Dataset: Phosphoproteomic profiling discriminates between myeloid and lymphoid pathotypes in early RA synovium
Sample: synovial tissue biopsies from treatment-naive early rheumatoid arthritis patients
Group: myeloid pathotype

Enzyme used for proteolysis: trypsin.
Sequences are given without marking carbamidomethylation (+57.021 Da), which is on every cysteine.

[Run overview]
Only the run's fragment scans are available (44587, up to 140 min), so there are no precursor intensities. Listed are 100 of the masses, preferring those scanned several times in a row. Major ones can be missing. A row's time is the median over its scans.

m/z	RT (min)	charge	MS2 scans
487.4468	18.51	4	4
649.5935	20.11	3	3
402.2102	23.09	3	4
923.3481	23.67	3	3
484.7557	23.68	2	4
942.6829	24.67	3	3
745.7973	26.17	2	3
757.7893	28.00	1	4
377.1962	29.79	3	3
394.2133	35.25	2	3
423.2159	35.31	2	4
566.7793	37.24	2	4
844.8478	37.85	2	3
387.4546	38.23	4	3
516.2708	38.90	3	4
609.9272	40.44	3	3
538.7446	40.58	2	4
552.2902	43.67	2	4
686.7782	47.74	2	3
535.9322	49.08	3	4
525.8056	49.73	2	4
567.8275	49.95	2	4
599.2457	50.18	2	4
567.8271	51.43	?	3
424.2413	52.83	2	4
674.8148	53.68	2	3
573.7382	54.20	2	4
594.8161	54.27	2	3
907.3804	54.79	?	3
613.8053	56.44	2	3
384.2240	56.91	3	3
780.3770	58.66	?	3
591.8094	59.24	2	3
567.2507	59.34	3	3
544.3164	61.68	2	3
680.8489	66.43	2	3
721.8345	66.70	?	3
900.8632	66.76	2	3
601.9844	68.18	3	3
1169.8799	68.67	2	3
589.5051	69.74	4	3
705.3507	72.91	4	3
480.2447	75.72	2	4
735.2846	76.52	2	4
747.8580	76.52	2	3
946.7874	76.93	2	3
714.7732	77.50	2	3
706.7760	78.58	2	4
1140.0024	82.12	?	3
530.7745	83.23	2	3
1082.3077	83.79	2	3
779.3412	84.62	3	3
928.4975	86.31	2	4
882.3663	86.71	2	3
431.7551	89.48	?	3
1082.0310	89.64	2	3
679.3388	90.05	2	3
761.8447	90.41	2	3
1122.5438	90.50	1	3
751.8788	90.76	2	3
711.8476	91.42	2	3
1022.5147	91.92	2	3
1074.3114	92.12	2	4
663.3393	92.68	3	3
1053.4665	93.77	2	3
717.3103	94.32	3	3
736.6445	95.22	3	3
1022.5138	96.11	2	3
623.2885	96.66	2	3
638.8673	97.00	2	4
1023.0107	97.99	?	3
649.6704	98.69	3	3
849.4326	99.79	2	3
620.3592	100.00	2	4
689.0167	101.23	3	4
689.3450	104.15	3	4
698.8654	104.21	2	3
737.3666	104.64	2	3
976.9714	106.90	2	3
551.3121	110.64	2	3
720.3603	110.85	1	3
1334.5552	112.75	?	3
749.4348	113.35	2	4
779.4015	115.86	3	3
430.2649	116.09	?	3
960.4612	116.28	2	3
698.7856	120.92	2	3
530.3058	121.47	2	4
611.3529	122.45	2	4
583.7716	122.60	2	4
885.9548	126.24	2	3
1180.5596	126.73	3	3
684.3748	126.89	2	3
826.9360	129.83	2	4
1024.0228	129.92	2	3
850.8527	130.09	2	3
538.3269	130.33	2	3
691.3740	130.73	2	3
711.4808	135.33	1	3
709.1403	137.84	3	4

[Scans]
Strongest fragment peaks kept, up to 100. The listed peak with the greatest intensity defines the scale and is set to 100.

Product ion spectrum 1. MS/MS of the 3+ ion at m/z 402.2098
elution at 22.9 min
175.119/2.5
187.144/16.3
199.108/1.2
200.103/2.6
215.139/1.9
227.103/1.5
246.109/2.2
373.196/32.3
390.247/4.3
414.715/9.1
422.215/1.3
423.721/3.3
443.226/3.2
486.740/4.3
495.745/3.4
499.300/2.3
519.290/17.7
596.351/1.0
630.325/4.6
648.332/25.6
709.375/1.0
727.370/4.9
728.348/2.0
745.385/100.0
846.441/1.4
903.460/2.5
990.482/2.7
Fragment ions: 175.119: y1; 390.247: y3; 519.290: y4; 648.332: y5; 745.385: y6; 373.196: y6(2+); 846.441: y7; 423.721: y7(2+); 903.460: y8; 990.482: y9; 495.745: y9(2+); 215.139: b2; 630.325: y5-H2O; 727.370: y6-H2O; 414.715: y7-H2O(2+); 443.226: y8-H2O(2+); 486.740: y9-H2O(2+); 187.144: a2; 199.108: internal TP; 227.103: internal PE; 246.109: internal SGT
Suggested sequence: TLSGTPEESKR
How sure: 0.99
From: a variant or close relative of Collagen alpha-3(VI) chain (COL6A3, P12111)

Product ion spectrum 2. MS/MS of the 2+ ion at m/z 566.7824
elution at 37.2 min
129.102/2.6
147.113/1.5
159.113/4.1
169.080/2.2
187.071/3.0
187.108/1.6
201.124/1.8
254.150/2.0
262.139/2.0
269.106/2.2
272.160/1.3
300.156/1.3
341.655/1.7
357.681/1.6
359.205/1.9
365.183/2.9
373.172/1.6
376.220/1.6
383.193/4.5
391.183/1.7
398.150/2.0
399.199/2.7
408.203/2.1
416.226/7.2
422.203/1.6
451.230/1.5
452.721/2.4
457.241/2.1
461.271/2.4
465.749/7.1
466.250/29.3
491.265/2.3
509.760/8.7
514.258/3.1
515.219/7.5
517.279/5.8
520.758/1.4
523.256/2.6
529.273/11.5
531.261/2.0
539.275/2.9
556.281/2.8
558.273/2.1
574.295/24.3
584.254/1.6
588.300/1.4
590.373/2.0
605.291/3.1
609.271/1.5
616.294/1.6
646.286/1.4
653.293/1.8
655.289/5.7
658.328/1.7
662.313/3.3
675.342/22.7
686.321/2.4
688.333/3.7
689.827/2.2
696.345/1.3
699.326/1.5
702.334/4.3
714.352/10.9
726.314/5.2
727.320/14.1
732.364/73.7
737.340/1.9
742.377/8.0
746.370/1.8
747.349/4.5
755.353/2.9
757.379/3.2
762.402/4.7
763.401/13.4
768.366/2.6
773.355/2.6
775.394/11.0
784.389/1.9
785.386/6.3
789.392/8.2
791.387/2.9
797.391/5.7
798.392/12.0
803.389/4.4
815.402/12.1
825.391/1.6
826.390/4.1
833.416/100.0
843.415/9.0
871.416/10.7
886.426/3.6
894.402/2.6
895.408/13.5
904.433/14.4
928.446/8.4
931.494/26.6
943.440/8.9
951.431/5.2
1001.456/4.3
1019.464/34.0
Fragment ions: 359.205: y3; 416.226: y4; 574.295: y6; 675.342: y7; 732.364: y8; 833.416: y9; 187.071: b2; 300.156: b3; 616.294: b7; 871.416: b10; 399.199: y4-NH3; 556.281: y6-H2O; 714.352: y8-H2O; 357.681: y8-H2O(2+); 815.402: y9-H2O; 408.203: y9-H2O(2+); 383.193: b4-H2O; 699.326: b8-H2O; 272.160: a3; 588.300: a7; 558.273: precursor-NH3(2+)
Suggested sequence: EGLTGTGTGPSR
How sure: 0.99
From: DnaJ homolog subfamily B member 2 (DNAJB2, P25686)

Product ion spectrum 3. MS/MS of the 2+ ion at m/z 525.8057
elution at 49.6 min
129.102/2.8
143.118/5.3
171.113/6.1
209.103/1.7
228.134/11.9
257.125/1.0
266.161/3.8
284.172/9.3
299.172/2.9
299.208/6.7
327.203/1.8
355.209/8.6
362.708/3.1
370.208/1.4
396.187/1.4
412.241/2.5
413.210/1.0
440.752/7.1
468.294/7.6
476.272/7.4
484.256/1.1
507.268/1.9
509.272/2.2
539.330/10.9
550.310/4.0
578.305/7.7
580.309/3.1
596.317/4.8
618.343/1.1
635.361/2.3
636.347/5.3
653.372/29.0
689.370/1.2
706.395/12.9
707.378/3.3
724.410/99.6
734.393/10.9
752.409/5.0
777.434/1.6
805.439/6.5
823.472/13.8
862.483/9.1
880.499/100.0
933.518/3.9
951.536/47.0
Fragment ions: 284.172: y2; 355.209: y3; 468.294: y4; 539.330: y5; 653.372: y6; 724.410: y7; 362.708: y7(2+); 823.472: y8; 412.241: y8(2+); 880.499: y9; 440.752: y9(2+); 951.536: y10; 476.272: y10(2+); 171.113: b2; 228.134: b3; 327.203: b4; 129.102: y1-H2O; 266.161: y2-H2O; 636.347: y6-NH3; 707.378: y7-NH3; 143.118: a2; 299.208: a4; 209.103: internal AH; 257.125: internal ANA; 299.172: internal NAL; 370.208: internal ANAL
Suggested sequence: VAGVANALAHK
How sure: 0.99
From: Hemoglobin subunit beta (HBB, P68871) (or a close relative)

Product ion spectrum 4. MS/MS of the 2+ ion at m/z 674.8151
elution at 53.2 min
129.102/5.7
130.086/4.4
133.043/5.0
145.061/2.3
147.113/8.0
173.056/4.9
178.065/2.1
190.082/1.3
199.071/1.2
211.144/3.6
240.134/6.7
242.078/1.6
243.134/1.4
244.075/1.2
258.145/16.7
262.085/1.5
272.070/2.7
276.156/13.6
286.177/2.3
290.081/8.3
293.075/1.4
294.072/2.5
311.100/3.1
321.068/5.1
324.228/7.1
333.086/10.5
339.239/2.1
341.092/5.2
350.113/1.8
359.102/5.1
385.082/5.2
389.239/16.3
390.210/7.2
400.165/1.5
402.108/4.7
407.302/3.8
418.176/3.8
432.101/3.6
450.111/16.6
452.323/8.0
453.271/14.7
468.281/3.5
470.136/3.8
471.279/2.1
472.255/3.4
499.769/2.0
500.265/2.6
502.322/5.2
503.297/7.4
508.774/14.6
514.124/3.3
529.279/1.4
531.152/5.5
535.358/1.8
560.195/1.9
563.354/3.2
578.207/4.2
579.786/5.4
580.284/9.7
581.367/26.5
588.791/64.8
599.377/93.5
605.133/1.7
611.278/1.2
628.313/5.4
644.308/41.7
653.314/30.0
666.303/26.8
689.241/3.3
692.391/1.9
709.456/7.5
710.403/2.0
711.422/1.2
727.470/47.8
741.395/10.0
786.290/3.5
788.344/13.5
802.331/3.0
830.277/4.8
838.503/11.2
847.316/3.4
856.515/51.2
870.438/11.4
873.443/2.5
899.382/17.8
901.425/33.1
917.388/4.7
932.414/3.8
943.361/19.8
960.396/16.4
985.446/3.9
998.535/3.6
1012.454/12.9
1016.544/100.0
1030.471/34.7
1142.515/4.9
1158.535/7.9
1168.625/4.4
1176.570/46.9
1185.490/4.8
Fragment ions: 147.113: y1; 276.156: y2; 389.239: y3; 502.322: y4; 599.377: y5; 727.470: y6; 856.515: y7; 1016.544: y8; 508.774: y8(2+); 1176.570: y9; 588.791: y9(2+); 173.056: b1; 333.086: b2; 960.396: b7; 129.102: y1-H2O; 130.086: y1-NH3; 258.145: y2-H2O; 581.367: y5-H2O; 709.456: y6-H2O; 838.503: y7-H2O; 998.535: y8-H2O; 499.769: y8-H2O(2+); 500.265: y8-NH3(2+); 579.786: y9-H2O(2+); 830.277: b6-NH3; 943.361: b7-NH3; 1185.490: b9-NH3; 145.061: a1; 666.303: precursor-NH3(2+); 211.144: internal PL; 243.134: internal LE; 262.085: internal CE-CO; 272.070: internal CE-H2O; 290.081: internal CE; 293.075: internal CC-CO; 321.068: internal CC; 324.228: internal PLL; 339.239: internal KPL; 400.165: internal CEK-H2O; 418.176: internal CEK; 432.101: internal CCE-H2O; 450.111: internal CCE; 452.323: internal KPLL; 453.271: internal PLLE; 468.281: internal EKPL; 578.207: internal CCEK; 133.043: imm. C(cam)
Suggested sequence: (carb)-ECCEKPLLEK
How sure: 0.90
From: Albumin (ALB, P02768)

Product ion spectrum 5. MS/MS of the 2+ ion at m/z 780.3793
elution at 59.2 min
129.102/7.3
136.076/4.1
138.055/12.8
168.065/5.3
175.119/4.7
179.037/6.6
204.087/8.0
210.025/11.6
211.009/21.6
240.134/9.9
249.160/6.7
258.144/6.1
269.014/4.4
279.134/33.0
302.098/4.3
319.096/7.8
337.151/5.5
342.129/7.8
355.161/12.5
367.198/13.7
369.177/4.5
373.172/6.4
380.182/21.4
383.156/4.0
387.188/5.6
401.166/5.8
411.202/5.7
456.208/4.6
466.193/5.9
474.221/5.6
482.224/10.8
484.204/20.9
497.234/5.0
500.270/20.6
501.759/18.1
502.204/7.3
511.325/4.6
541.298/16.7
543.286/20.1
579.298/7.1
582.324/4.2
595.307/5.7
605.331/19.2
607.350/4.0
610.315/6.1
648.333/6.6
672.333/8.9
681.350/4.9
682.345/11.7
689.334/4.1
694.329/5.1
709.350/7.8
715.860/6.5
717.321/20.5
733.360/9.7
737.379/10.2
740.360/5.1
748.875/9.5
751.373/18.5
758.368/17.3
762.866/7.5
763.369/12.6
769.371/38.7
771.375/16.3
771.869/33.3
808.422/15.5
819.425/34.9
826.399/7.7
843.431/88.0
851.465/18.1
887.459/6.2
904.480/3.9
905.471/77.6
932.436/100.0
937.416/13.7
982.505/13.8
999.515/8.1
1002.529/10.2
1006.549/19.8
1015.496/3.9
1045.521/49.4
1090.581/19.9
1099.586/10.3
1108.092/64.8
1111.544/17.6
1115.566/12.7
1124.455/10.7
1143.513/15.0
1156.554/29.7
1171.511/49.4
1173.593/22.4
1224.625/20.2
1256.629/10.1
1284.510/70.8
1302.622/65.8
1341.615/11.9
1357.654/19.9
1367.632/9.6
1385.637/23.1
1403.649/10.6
Fragment ions: 367.198: y3; 482.224: y4; 595.307: y5; 682.345: y6; 769.371: y7; 932.436: y8; 1045.521: y9; 1302.622: y11; 715.860: y12(2+); 258.144: b2; 387.188: b3; 129.102: y1-H2O; 1156.554: y10-NH3; 240.134: b2-H2O; 369.177: b3-H2O; 497.234: b4-H2O; 610.315: b5-H2O; 771.375: precursor-H2O(2+); 771.869: precursor-NH3(2+); 136.076: imm. Y
Suggested sequence: EKEQIYSSLDYGK
How sure: 0.99
From: Spectrin beta chain, erythrocytic (SPTB, P11277)

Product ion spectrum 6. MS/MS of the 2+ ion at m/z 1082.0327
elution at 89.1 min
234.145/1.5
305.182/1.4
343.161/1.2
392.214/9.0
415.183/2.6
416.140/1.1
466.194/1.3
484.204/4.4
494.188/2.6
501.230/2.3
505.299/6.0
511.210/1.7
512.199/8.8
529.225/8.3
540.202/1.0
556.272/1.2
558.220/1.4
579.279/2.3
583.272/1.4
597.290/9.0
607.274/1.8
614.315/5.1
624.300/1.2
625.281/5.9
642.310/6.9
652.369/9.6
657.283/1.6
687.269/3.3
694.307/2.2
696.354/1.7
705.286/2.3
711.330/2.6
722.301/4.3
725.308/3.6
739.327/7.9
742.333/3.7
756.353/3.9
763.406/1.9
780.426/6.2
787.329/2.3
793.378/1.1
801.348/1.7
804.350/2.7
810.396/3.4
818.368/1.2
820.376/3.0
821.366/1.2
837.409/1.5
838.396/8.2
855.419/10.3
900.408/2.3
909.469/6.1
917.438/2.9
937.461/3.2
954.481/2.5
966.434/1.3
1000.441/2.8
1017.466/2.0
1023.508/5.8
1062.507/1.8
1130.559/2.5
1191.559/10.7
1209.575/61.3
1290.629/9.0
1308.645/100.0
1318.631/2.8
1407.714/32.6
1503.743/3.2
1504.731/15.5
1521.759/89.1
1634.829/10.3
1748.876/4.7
Fragment ions: 234.145: y2; 305.182: y3; 392.214: y4; 505.299: y5; 652.369: y6; 780.426: y7; 909.469: y8; 1023.508: y9; 1209.575: y11; 1308.645: y12; 1407.714: y13; 1521.759: y14; 1634.829: y15; 1748.876: y16; 415.183: b4; 529.225: b5; 642.310: b6; 756.353: b7; 855.419: b8; 763.406: y7-NH3; 1191.559: y11-H2O; 1290.629: y12-H2O; 1503.743: y14-H2O; 1504.731: y14-NH3; 512.199: b5-NH3; 624.300: b6-H2O; 625.281: b6-NH3; 739.327: b7-NH3; 837.409: b8-H2O; 838.396: b8-NH3; 937.461: b9-NH3; 501.230: a5; 614.315: a6; 343.161: internal DNI; 416.140: internal GEDN
Suggested sequence: LGEDNINVVEGNEQFISASK
How sure: 0.99
From: Serine protease 1 (PRSS1, P00760, Bos taurus), a common contaminant

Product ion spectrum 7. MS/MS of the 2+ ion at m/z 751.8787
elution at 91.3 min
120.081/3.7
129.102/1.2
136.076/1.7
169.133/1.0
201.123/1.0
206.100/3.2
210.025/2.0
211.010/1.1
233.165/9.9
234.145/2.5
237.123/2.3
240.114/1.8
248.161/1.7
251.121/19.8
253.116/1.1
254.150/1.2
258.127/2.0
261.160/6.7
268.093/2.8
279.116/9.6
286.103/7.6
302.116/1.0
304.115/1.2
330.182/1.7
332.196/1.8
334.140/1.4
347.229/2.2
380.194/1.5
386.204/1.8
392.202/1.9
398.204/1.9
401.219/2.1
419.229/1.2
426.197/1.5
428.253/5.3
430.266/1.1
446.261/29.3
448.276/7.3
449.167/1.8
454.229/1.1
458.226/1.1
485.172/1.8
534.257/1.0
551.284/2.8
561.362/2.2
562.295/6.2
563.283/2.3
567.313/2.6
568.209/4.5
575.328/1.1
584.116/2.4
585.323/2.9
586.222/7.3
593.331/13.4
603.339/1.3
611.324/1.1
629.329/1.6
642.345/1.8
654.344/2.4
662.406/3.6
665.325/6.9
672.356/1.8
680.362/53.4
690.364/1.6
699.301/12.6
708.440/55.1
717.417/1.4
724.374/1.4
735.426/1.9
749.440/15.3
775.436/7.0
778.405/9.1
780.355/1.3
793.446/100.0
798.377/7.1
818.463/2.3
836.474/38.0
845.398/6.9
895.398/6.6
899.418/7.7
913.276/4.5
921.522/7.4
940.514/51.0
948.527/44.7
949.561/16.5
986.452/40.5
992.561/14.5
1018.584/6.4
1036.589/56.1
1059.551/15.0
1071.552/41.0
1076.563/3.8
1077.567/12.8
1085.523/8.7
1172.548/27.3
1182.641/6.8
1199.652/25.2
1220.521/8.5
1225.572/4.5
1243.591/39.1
Fragment ions: 234.145: y2; 347.229: y3; 448.276: y4; 561.362: y5; 662.406: y6; 749.440: y7; 836.474: y8; 949.561: y9; 1036.589: y10; 1199.652: y11; 304.115: b3; 129.102: y1-H2O; 430.266: y4-H2O; 818.463: y8-H2O; 1018.584: y10-H2O; 642.345: y12-NH3(2+); 286.103: b3-H2O; 449.167: b4-H2O; 136.076: imm. Y
Suggested sequence: DSTYSLSSTLTLSK
How sure: 0.99
From: Immunoglobulin kappa light chain (P0DOX7) (or a close relative)

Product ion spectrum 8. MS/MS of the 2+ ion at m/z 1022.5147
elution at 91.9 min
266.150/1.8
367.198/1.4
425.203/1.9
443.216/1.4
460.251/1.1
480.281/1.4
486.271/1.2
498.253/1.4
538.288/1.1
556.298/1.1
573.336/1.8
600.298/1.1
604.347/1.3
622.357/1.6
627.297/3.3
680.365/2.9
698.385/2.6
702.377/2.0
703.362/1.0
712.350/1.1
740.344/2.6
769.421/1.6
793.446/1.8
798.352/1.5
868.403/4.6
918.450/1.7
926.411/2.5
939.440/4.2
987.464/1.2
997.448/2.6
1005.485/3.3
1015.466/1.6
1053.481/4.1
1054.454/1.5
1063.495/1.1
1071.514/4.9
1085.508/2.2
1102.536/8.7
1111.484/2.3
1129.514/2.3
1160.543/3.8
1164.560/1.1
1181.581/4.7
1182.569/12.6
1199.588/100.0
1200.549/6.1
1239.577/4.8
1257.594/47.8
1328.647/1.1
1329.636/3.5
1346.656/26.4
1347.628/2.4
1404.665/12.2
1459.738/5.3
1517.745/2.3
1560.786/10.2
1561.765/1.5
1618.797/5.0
Fragment ions: 460.251: y4; 573.336: y5; 702.377: y6; 918.450: y8; 1005.485: y9; 1102.536: y10; 1199.588: y11; 600.298: y11(2+); 1346.656: y12; 1459.738: y13; 1560.786: y14; 987.464: y9-H2O; 1085.508: y10-NH3; 1181.581: y11-H2O; 1182.569: y11-NH3; 1328.647: y12-H2O; 1329.636: y12-NH3; 680.365: b7-H2O
Suggested sequence: AN(deam)PTVTLFPPSSEELQANK
How sure: 0.95
From: Immunoglobulin lambda-1 light chain (P0DOX8) (or a close relative)

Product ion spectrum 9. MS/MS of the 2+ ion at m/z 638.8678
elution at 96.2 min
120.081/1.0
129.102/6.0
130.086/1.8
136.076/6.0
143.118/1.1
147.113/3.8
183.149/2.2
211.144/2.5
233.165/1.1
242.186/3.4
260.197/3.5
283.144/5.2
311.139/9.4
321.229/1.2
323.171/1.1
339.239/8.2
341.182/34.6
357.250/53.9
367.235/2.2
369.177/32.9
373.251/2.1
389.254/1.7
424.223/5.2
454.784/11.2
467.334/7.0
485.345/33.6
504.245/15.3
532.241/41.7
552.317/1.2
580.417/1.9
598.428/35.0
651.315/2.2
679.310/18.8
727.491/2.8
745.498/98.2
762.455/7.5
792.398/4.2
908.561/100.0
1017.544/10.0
Fragment ions: 147.113: y1; 260.197: y2; 357.250: y3; 485.345: y4; 598.428: y5; 745.498: y6; 373.251: y6(2+); 908.561: y7; 454.784: y7(2+); 369.177: b4; 532.241: b5; 679.310: b6; 792.398: b7; 1017.544: b9; 129.102: y1-H2O; 130.086: y1-NH3; 242.186: y2-H2O; 339.239: y3-H2O; 467.334: y4-H2O; 341.182: a4; 504.245: a5; 651.315: a6; 183.149: internal PL-CO; 211.144: internal PL; 283.144: internal YF-CO; 311.139: internal YF; 389.254: internal FIK; 424.223: internal LYF; 552.317: internal YFIK; 120.081: imm. F; 136.076: imm. Y
Suggested sequence: (pyro)-QSGLYFIKPLK
How sure: 0.99
From: Fibrinogen gamma chain (FGG, P02679)

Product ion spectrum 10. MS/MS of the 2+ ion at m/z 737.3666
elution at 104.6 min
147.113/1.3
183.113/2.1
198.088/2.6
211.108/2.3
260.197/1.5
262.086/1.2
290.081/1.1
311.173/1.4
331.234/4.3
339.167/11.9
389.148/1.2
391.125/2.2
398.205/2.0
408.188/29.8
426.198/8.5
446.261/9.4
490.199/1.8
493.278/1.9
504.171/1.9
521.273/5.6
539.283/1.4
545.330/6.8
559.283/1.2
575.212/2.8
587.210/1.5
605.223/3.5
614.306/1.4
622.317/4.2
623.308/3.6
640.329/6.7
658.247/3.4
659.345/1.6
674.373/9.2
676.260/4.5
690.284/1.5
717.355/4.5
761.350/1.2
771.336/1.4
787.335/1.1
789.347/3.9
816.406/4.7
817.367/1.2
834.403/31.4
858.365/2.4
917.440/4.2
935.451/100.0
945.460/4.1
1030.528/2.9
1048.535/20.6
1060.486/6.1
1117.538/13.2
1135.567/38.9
Fragment ions: 147.113: y1; 260.197: y2; 331.234: y3; 446.261: y4; 545.330: y5; 674.373: y6; 834.403: y7; 935.451: y8; 1048.535: y9; 1135.567: y10; 211.108: b2; 339.167: b3; 426.198: b4; 539.283: b5; 640.329: b6; 917.440: y8-H2O; 1030.528: y9-H2O; 559.283: y10-H2O(2+); 408.188: b4-H2O; 521.273: b5-H2O; 622.317: b6-H2O; 623.308: b6-NH3; 183.113: a2; 311.173: a3; 398.205: a4; 262.086: internal TC; 290.081: internal CE; 389.148: internal CEV; 490.199: internal TCEV
Suggested sequence: (pyro)-QVQSLTCEVDALK
How sure: 0.99
From: Vimentin (VIM, P08670)

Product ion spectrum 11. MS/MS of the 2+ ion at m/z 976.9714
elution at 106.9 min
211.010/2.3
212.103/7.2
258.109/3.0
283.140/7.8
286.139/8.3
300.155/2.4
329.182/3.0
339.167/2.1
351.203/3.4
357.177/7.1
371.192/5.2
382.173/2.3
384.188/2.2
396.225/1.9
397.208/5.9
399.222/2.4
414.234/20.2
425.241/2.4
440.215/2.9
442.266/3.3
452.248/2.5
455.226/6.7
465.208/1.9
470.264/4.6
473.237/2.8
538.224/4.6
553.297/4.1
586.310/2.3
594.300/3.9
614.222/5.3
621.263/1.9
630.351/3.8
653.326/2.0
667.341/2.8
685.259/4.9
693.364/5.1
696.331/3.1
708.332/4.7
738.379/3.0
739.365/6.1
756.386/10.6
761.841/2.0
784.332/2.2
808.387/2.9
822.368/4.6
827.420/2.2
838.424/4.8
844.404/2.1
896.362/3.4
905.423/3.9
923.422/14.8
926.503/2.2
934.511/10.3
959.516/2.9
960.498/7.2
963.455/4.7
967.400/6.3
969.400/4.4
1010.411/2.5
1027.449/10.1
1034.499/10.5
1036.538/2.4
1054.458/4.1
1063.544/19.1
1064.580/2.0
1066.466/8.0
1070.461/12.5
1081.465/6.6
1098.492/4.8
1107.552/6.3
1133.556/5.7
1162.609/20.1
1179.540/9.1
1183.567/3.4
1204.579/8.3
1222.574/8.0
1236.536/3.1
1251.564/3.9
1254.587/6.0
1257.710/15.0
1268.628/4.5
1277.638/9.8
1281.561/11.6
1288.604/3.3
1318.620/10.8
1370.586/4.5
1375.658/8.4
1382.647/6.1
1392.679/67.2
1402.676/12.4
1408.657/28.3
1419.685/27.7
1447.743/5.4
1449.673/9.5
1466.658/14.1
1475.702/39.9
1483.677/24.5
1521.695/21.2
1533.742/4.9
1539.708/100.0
Fragment ions: 414.234: y4; 1027.449: y9; 1098.492: y10; 1382.647: y13; 1483.677: y14; 286.139: b3; 357.177: b4; 470.264: b5; 756.386: b8; 926.503: b10; 1063.544: b11; 1162.609: b12; 1277.638: b13; 1392.679: b14; 1539.708: b15; 300.155: y3-NH3; 396.225: y4-H2O; 397.208: y4-NH3; 963.455: y9-CH4SO; 1010.411: y9-NH3; 1081.465: y10-NH3; 1133.556: y11-CH4SO; 1179.540: y11-H2O; 1251.564: y12-NH3; 1419.685: y14-CH4SO; 1466.658: y14-NH3; 339.167: b4-H2O; 452.248: b5-H2O; 553.297: b6-H2O; 667.341: b7-H2O; 738.379: b8-H2O; 739.365: b8-NH3; 838.424: b9-NH3; 1375.658: b14-NH3; 1475.702: b15-CH4SO; 1521.695: b15-H2O; 761.841: b15-NH3(2+); 329.182: a4; 442.266: a5; 212.103: internal PN; 258.109: internal ADA; 283.140: internal PNA; 371.192: internal ADAL
Suggested sequence: VADALTNAVAHVDDM(ox)PNAL
How sure: 0.99
From: Hemoglobin subunit alpha (HBA1, P69905) (or a close relative)

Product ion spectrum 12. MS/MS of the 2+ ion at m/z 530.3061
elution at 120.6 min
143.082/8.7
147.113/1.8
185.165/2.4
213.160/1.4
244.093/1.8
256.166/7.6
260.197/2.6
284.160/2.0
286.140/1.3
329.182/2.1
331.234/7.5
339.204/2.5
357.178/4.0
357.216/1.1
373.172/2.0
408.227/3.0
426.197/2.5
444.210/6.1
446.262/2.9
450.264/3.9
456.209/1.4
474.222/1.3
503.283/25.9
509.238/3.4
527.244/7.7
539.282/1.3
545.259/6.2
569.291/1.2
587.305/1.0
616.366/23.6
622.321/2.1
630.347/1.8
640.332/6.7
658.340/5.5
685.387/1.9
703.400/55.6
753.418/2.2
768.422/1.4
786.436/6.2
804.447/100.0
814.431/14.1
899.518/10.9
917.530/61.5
Fragment ions: 147.113: y1; 260.197: y2; 331.234: y3; 446.262: y4; 503.283: y5; 616.366: y6; 703.400: y7; 804.447: y8; 917.530: y9; 143.082: b1; 256.166: b2; 357.216: b3; 685.387: y7-H2O; 786.436: y8-H2O; 899.518: y9-H2O; 450.264: y9-H2O(2+); 339.204: b3-H2O; 244.093: internal GDA; 286.140: internal LGD; 357.178: internal LGDA; 373.172: internal SLGD
Suggested sequence: (carb)-VLTSLGDAIK
How sure: 0.80
Runners-up: other - 0.20
From: Hemoglobin subunit gamma-2 (HBG2, P69892) (or a close relative), if the peptide is right

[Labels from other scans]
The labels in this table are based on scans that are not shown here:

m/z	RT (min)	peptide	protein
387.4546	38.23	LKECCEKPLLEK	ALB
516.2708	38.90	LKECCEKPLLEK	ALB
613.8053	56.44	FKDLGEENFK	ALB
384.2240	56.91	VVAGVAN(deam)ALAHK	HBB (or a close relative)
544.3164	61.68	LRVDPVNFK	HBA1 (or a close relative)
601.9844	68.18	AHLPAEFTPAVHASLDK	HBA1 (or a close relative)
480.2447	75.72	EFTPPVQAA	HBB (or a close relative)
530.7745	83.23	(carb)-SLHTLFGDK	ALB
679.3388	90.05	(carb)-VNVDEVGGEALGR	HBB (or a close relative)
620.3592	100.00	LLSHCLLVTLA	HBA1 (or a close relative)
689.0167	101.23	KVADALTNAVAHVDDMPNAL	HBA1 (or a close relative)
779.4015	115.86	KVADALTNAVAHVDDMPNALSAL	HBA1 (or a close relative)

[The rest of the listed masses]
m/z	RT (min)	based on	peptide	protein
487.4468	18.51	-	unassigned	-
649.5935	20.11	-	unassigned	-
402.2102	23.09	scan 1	TLSGTPEESKR	a variant or close relative of COL6A3
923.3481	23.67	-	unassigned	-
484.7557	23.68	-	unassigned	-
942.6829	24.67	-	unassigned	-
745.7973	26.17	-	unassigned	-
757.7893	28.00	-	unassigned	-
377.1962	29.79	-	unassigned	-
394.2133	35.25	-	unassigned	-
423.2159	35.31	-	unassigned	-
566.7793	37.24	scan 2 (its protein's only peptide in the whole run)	EGLTGTGTGPSR	DNAJB2 (rests on one peptide)
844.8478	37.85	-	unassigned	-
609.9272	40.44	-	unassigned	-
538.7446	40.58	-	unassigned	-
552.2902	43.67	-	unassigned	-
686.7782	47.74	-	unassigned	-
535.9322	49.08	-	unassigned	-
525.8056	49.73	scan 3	VAGVANALAHK	HBB (or a close relative)
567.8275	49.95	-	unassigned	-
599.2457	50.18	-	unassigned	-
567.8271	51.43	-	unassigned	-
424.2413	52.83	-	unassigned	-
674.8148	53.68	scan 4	(carb)-ECCEKPLLEK	ALB
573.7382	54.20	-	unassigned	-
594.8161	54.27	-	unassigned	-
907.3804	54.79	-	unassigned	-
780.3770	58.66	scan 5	EKEQIYSSLDYGK	SPTB
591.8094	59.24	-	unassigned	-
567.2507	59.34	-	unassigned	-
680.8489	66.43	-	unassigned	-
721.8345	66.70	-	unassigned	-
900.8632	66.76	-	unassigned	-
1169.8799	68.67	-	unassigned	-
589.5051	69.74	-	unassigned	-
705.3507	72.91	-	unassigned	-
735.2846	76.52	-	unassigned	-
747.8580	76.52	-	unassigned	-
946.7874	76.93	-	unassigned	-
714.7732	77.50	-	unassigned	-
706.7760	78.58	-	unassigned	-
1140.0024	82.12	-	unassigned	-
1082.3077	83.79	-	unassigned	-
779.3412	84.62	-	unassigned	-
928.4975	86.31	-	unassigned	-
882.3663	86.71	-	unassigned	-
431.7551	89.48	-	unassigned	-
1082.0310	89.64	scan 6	LGEDNINVVEGNEQFISASK	PRSS1 of Bos taurus, a contaminant
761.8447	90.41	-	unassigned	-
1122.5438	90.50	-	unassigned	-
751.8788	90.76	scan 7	DSTYSLSSTLTLSK	Immunoglobulin kappa light chain (P0DOX7) (or a close relative)
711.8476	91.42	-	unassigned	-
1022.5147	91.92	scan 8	AN(deam)PTVTLFPPSSEELQANK	Immunoglobulin lambda-1 light chain (P0DOX8) (or a close relative)
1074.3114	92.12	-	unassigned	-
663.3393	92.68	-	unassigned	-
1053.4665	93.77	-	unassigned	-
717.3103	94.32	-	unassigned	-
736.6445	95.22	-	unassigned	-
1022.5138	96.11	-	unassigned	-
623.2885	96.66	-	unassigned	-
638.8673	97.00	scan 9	(pyro)-QSGLYFIKPLK	FGG
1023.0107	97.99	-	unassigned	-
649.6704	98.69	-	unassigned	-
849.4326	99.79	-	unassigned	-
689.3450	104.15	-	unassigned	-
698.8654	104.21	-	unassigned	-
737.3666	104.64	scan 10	(pyro)-QVQSLTCEVDALK	VIM
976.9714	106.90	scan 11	VADALTNAVAHVDDM(ox)PNAL	HBA1 (or a close relative)
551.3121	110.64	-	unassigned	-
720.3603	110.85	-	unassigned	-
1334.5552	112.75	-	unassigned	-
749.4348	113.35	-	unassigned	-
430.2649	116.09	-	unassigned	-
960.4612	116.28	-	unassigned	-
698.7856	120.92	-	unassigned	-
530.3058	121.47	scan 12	(carb)-VLTSLGDAIK (uncertain)	HBG2 (or a close relative), if the peptide is right
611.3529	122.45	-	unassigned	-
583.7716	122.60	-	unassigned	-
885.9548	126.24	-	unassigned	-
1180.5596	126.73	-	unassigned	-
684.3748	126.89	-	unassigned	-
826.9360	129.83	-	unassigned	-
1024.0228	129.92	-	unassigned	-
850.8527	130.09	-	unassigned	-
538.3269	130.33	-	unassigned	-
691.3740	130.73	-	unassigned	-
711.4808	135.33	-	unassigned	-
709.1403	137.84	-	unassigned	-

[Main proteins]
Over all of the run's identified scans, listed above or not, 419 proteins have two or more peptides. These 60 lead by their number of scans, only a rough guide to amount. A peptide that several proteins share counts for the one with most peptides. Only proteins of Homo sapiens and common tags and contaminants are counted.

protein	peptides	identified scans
Hemoglobin subunit beta (HBB, P68871)	62	1010
Hemoglobin subunit alpha (HBA1, P69905)	81	685
Albumin (ALB, P02768)	118	483
Fibrinogen alpha chain (FGA, P02671)	41	141
Collagen alpha-3(VI) chain (COL6A3, P12111)	63	107
Vimentin (VIM, P08670)	41	93
Carbonic anhydrase 1 (CA1, P00915)	27	89
Spectrin alpha chain, erythrocytic 1 (SPTA1, P02549)	54	83
Talin-1 (TLN1, Q9Y490)	61	81
Tenascin-X (TNXB, P22105)	60	81
Myosin-9 (MYH9, P35579)	57	80
Ankyrin-1 (ANK1, P16157)	50	76
Hemoglobin subunit delta (HBD, P02042)	13	76
Neuroblast differentiation-associated protein AHNAK (AHNAK, Q09666)	62	69
Complement C3 (C3, P01024)	39	69
Filamin-A (FLNA, P21333)	52	68
Fibrinogen gamma chain (FGG, P02679)	30	68
Actin, cytoplasmic 2 (ACTG1, P63261)	24	65
Haptoglobin (HP, P00738)	22	62
Peroxiredoxin-2 (PRDX2, P32119)	24	59
Spectrin beta chain, erythrocytic (SPTB, P11277)	39	56
Alpha-1-antitrypsin (SERPINA1, P01009)	23	55
Fibrinogen beta chain (FGB, P02675)	28	53
Immunoglobulin kappa light chain (P0DOX7) (or a close relative)	13	53
Fibronectin (FN1, P02751)	32	52
Serotransferrin (TF, P02787)	31	50
Serine protease 1 (PRSS1, P00760, Bos taurus), a common contaminant	23	48
Apolipoprotein A-I (APOA1, P02647)	22	45
Decorin (DCN, P07585)	21	41
Immunoglobulin gamma-1 heavy chain (P0DOX5) (or a close relative)	14	39
Band 3 anion transport protein (SLC4A1, P02730)	15	38
Prolargin (PRELP, P51888)	19	37
Collagen alpha-1(VI) chain (COL6A1, P12109)	23	35
Catalase (CAT, P04040)	23	34
Prelamin-A/C (LMNA, P02545)	22	33
Immunoglobulin heavy constant mu (IGHM, P01871)	10	31
Cartilage oligomeric matrix protein (COMP, P49747)	17	30
Collagen alpha-1(III) chain (COL3A1, P02461)	24	29
Glyceraldehyde-3-phosphate dehydrogenase (GAPDH, P04406)	12	28
Lumican (LUM, P51884)	12	27
Apolipoprotein B-100 (APOB, P04114)	22	26
Immunoglobulin lambda-1 light chain (P0DOX8) (or a close relative)	5	26
Peroxiredoxin-6 (PRDX6, P30041)	15	25
Titin (TTN, Q8WZ42)	2	25
Vinculin (VCL, P18206)	18	24
Asporin (ASPN, Q9BXN1)	12	24
Hemoglobin subunit gamma-2 (HBG2, P69892)	10	24
Immunoglobulin lambda constant 2 (IGLC2, P0DOY2) (or a close relative)	2	24
Collagen alpha-2(VI) chain (COL6A2, P12110)	17	23
Isoform 2 of Tropomyosin alpha-3 chain (TPM3, P06753-2)	16	23
Alpha-2-macroglobulin (A2M, P01023)	22	22
Immunoglobulin heavy constant alpha 1 (IGHA1, P01876)	11	22
Thrombospondin-1 (THBS1, P07996)	19	21
Protein 4.1 (EPB41, P11171)	12	21
Transforming growth factor-beta-induced protein ig-h3 (TGFBI, Q15582)	11	21
Flavin reductase (NADPH) (BLVRB, P30043)	10	20
Immunoglobulin heavy constant gamma 3 (IGHG3, P01860)	7	20
Complement factor H (CFH, P08603)	14	19
Biglycan (BGN, P21810)	12	19
Thymosin beta-4 (TMSB4X, P62328)	8	19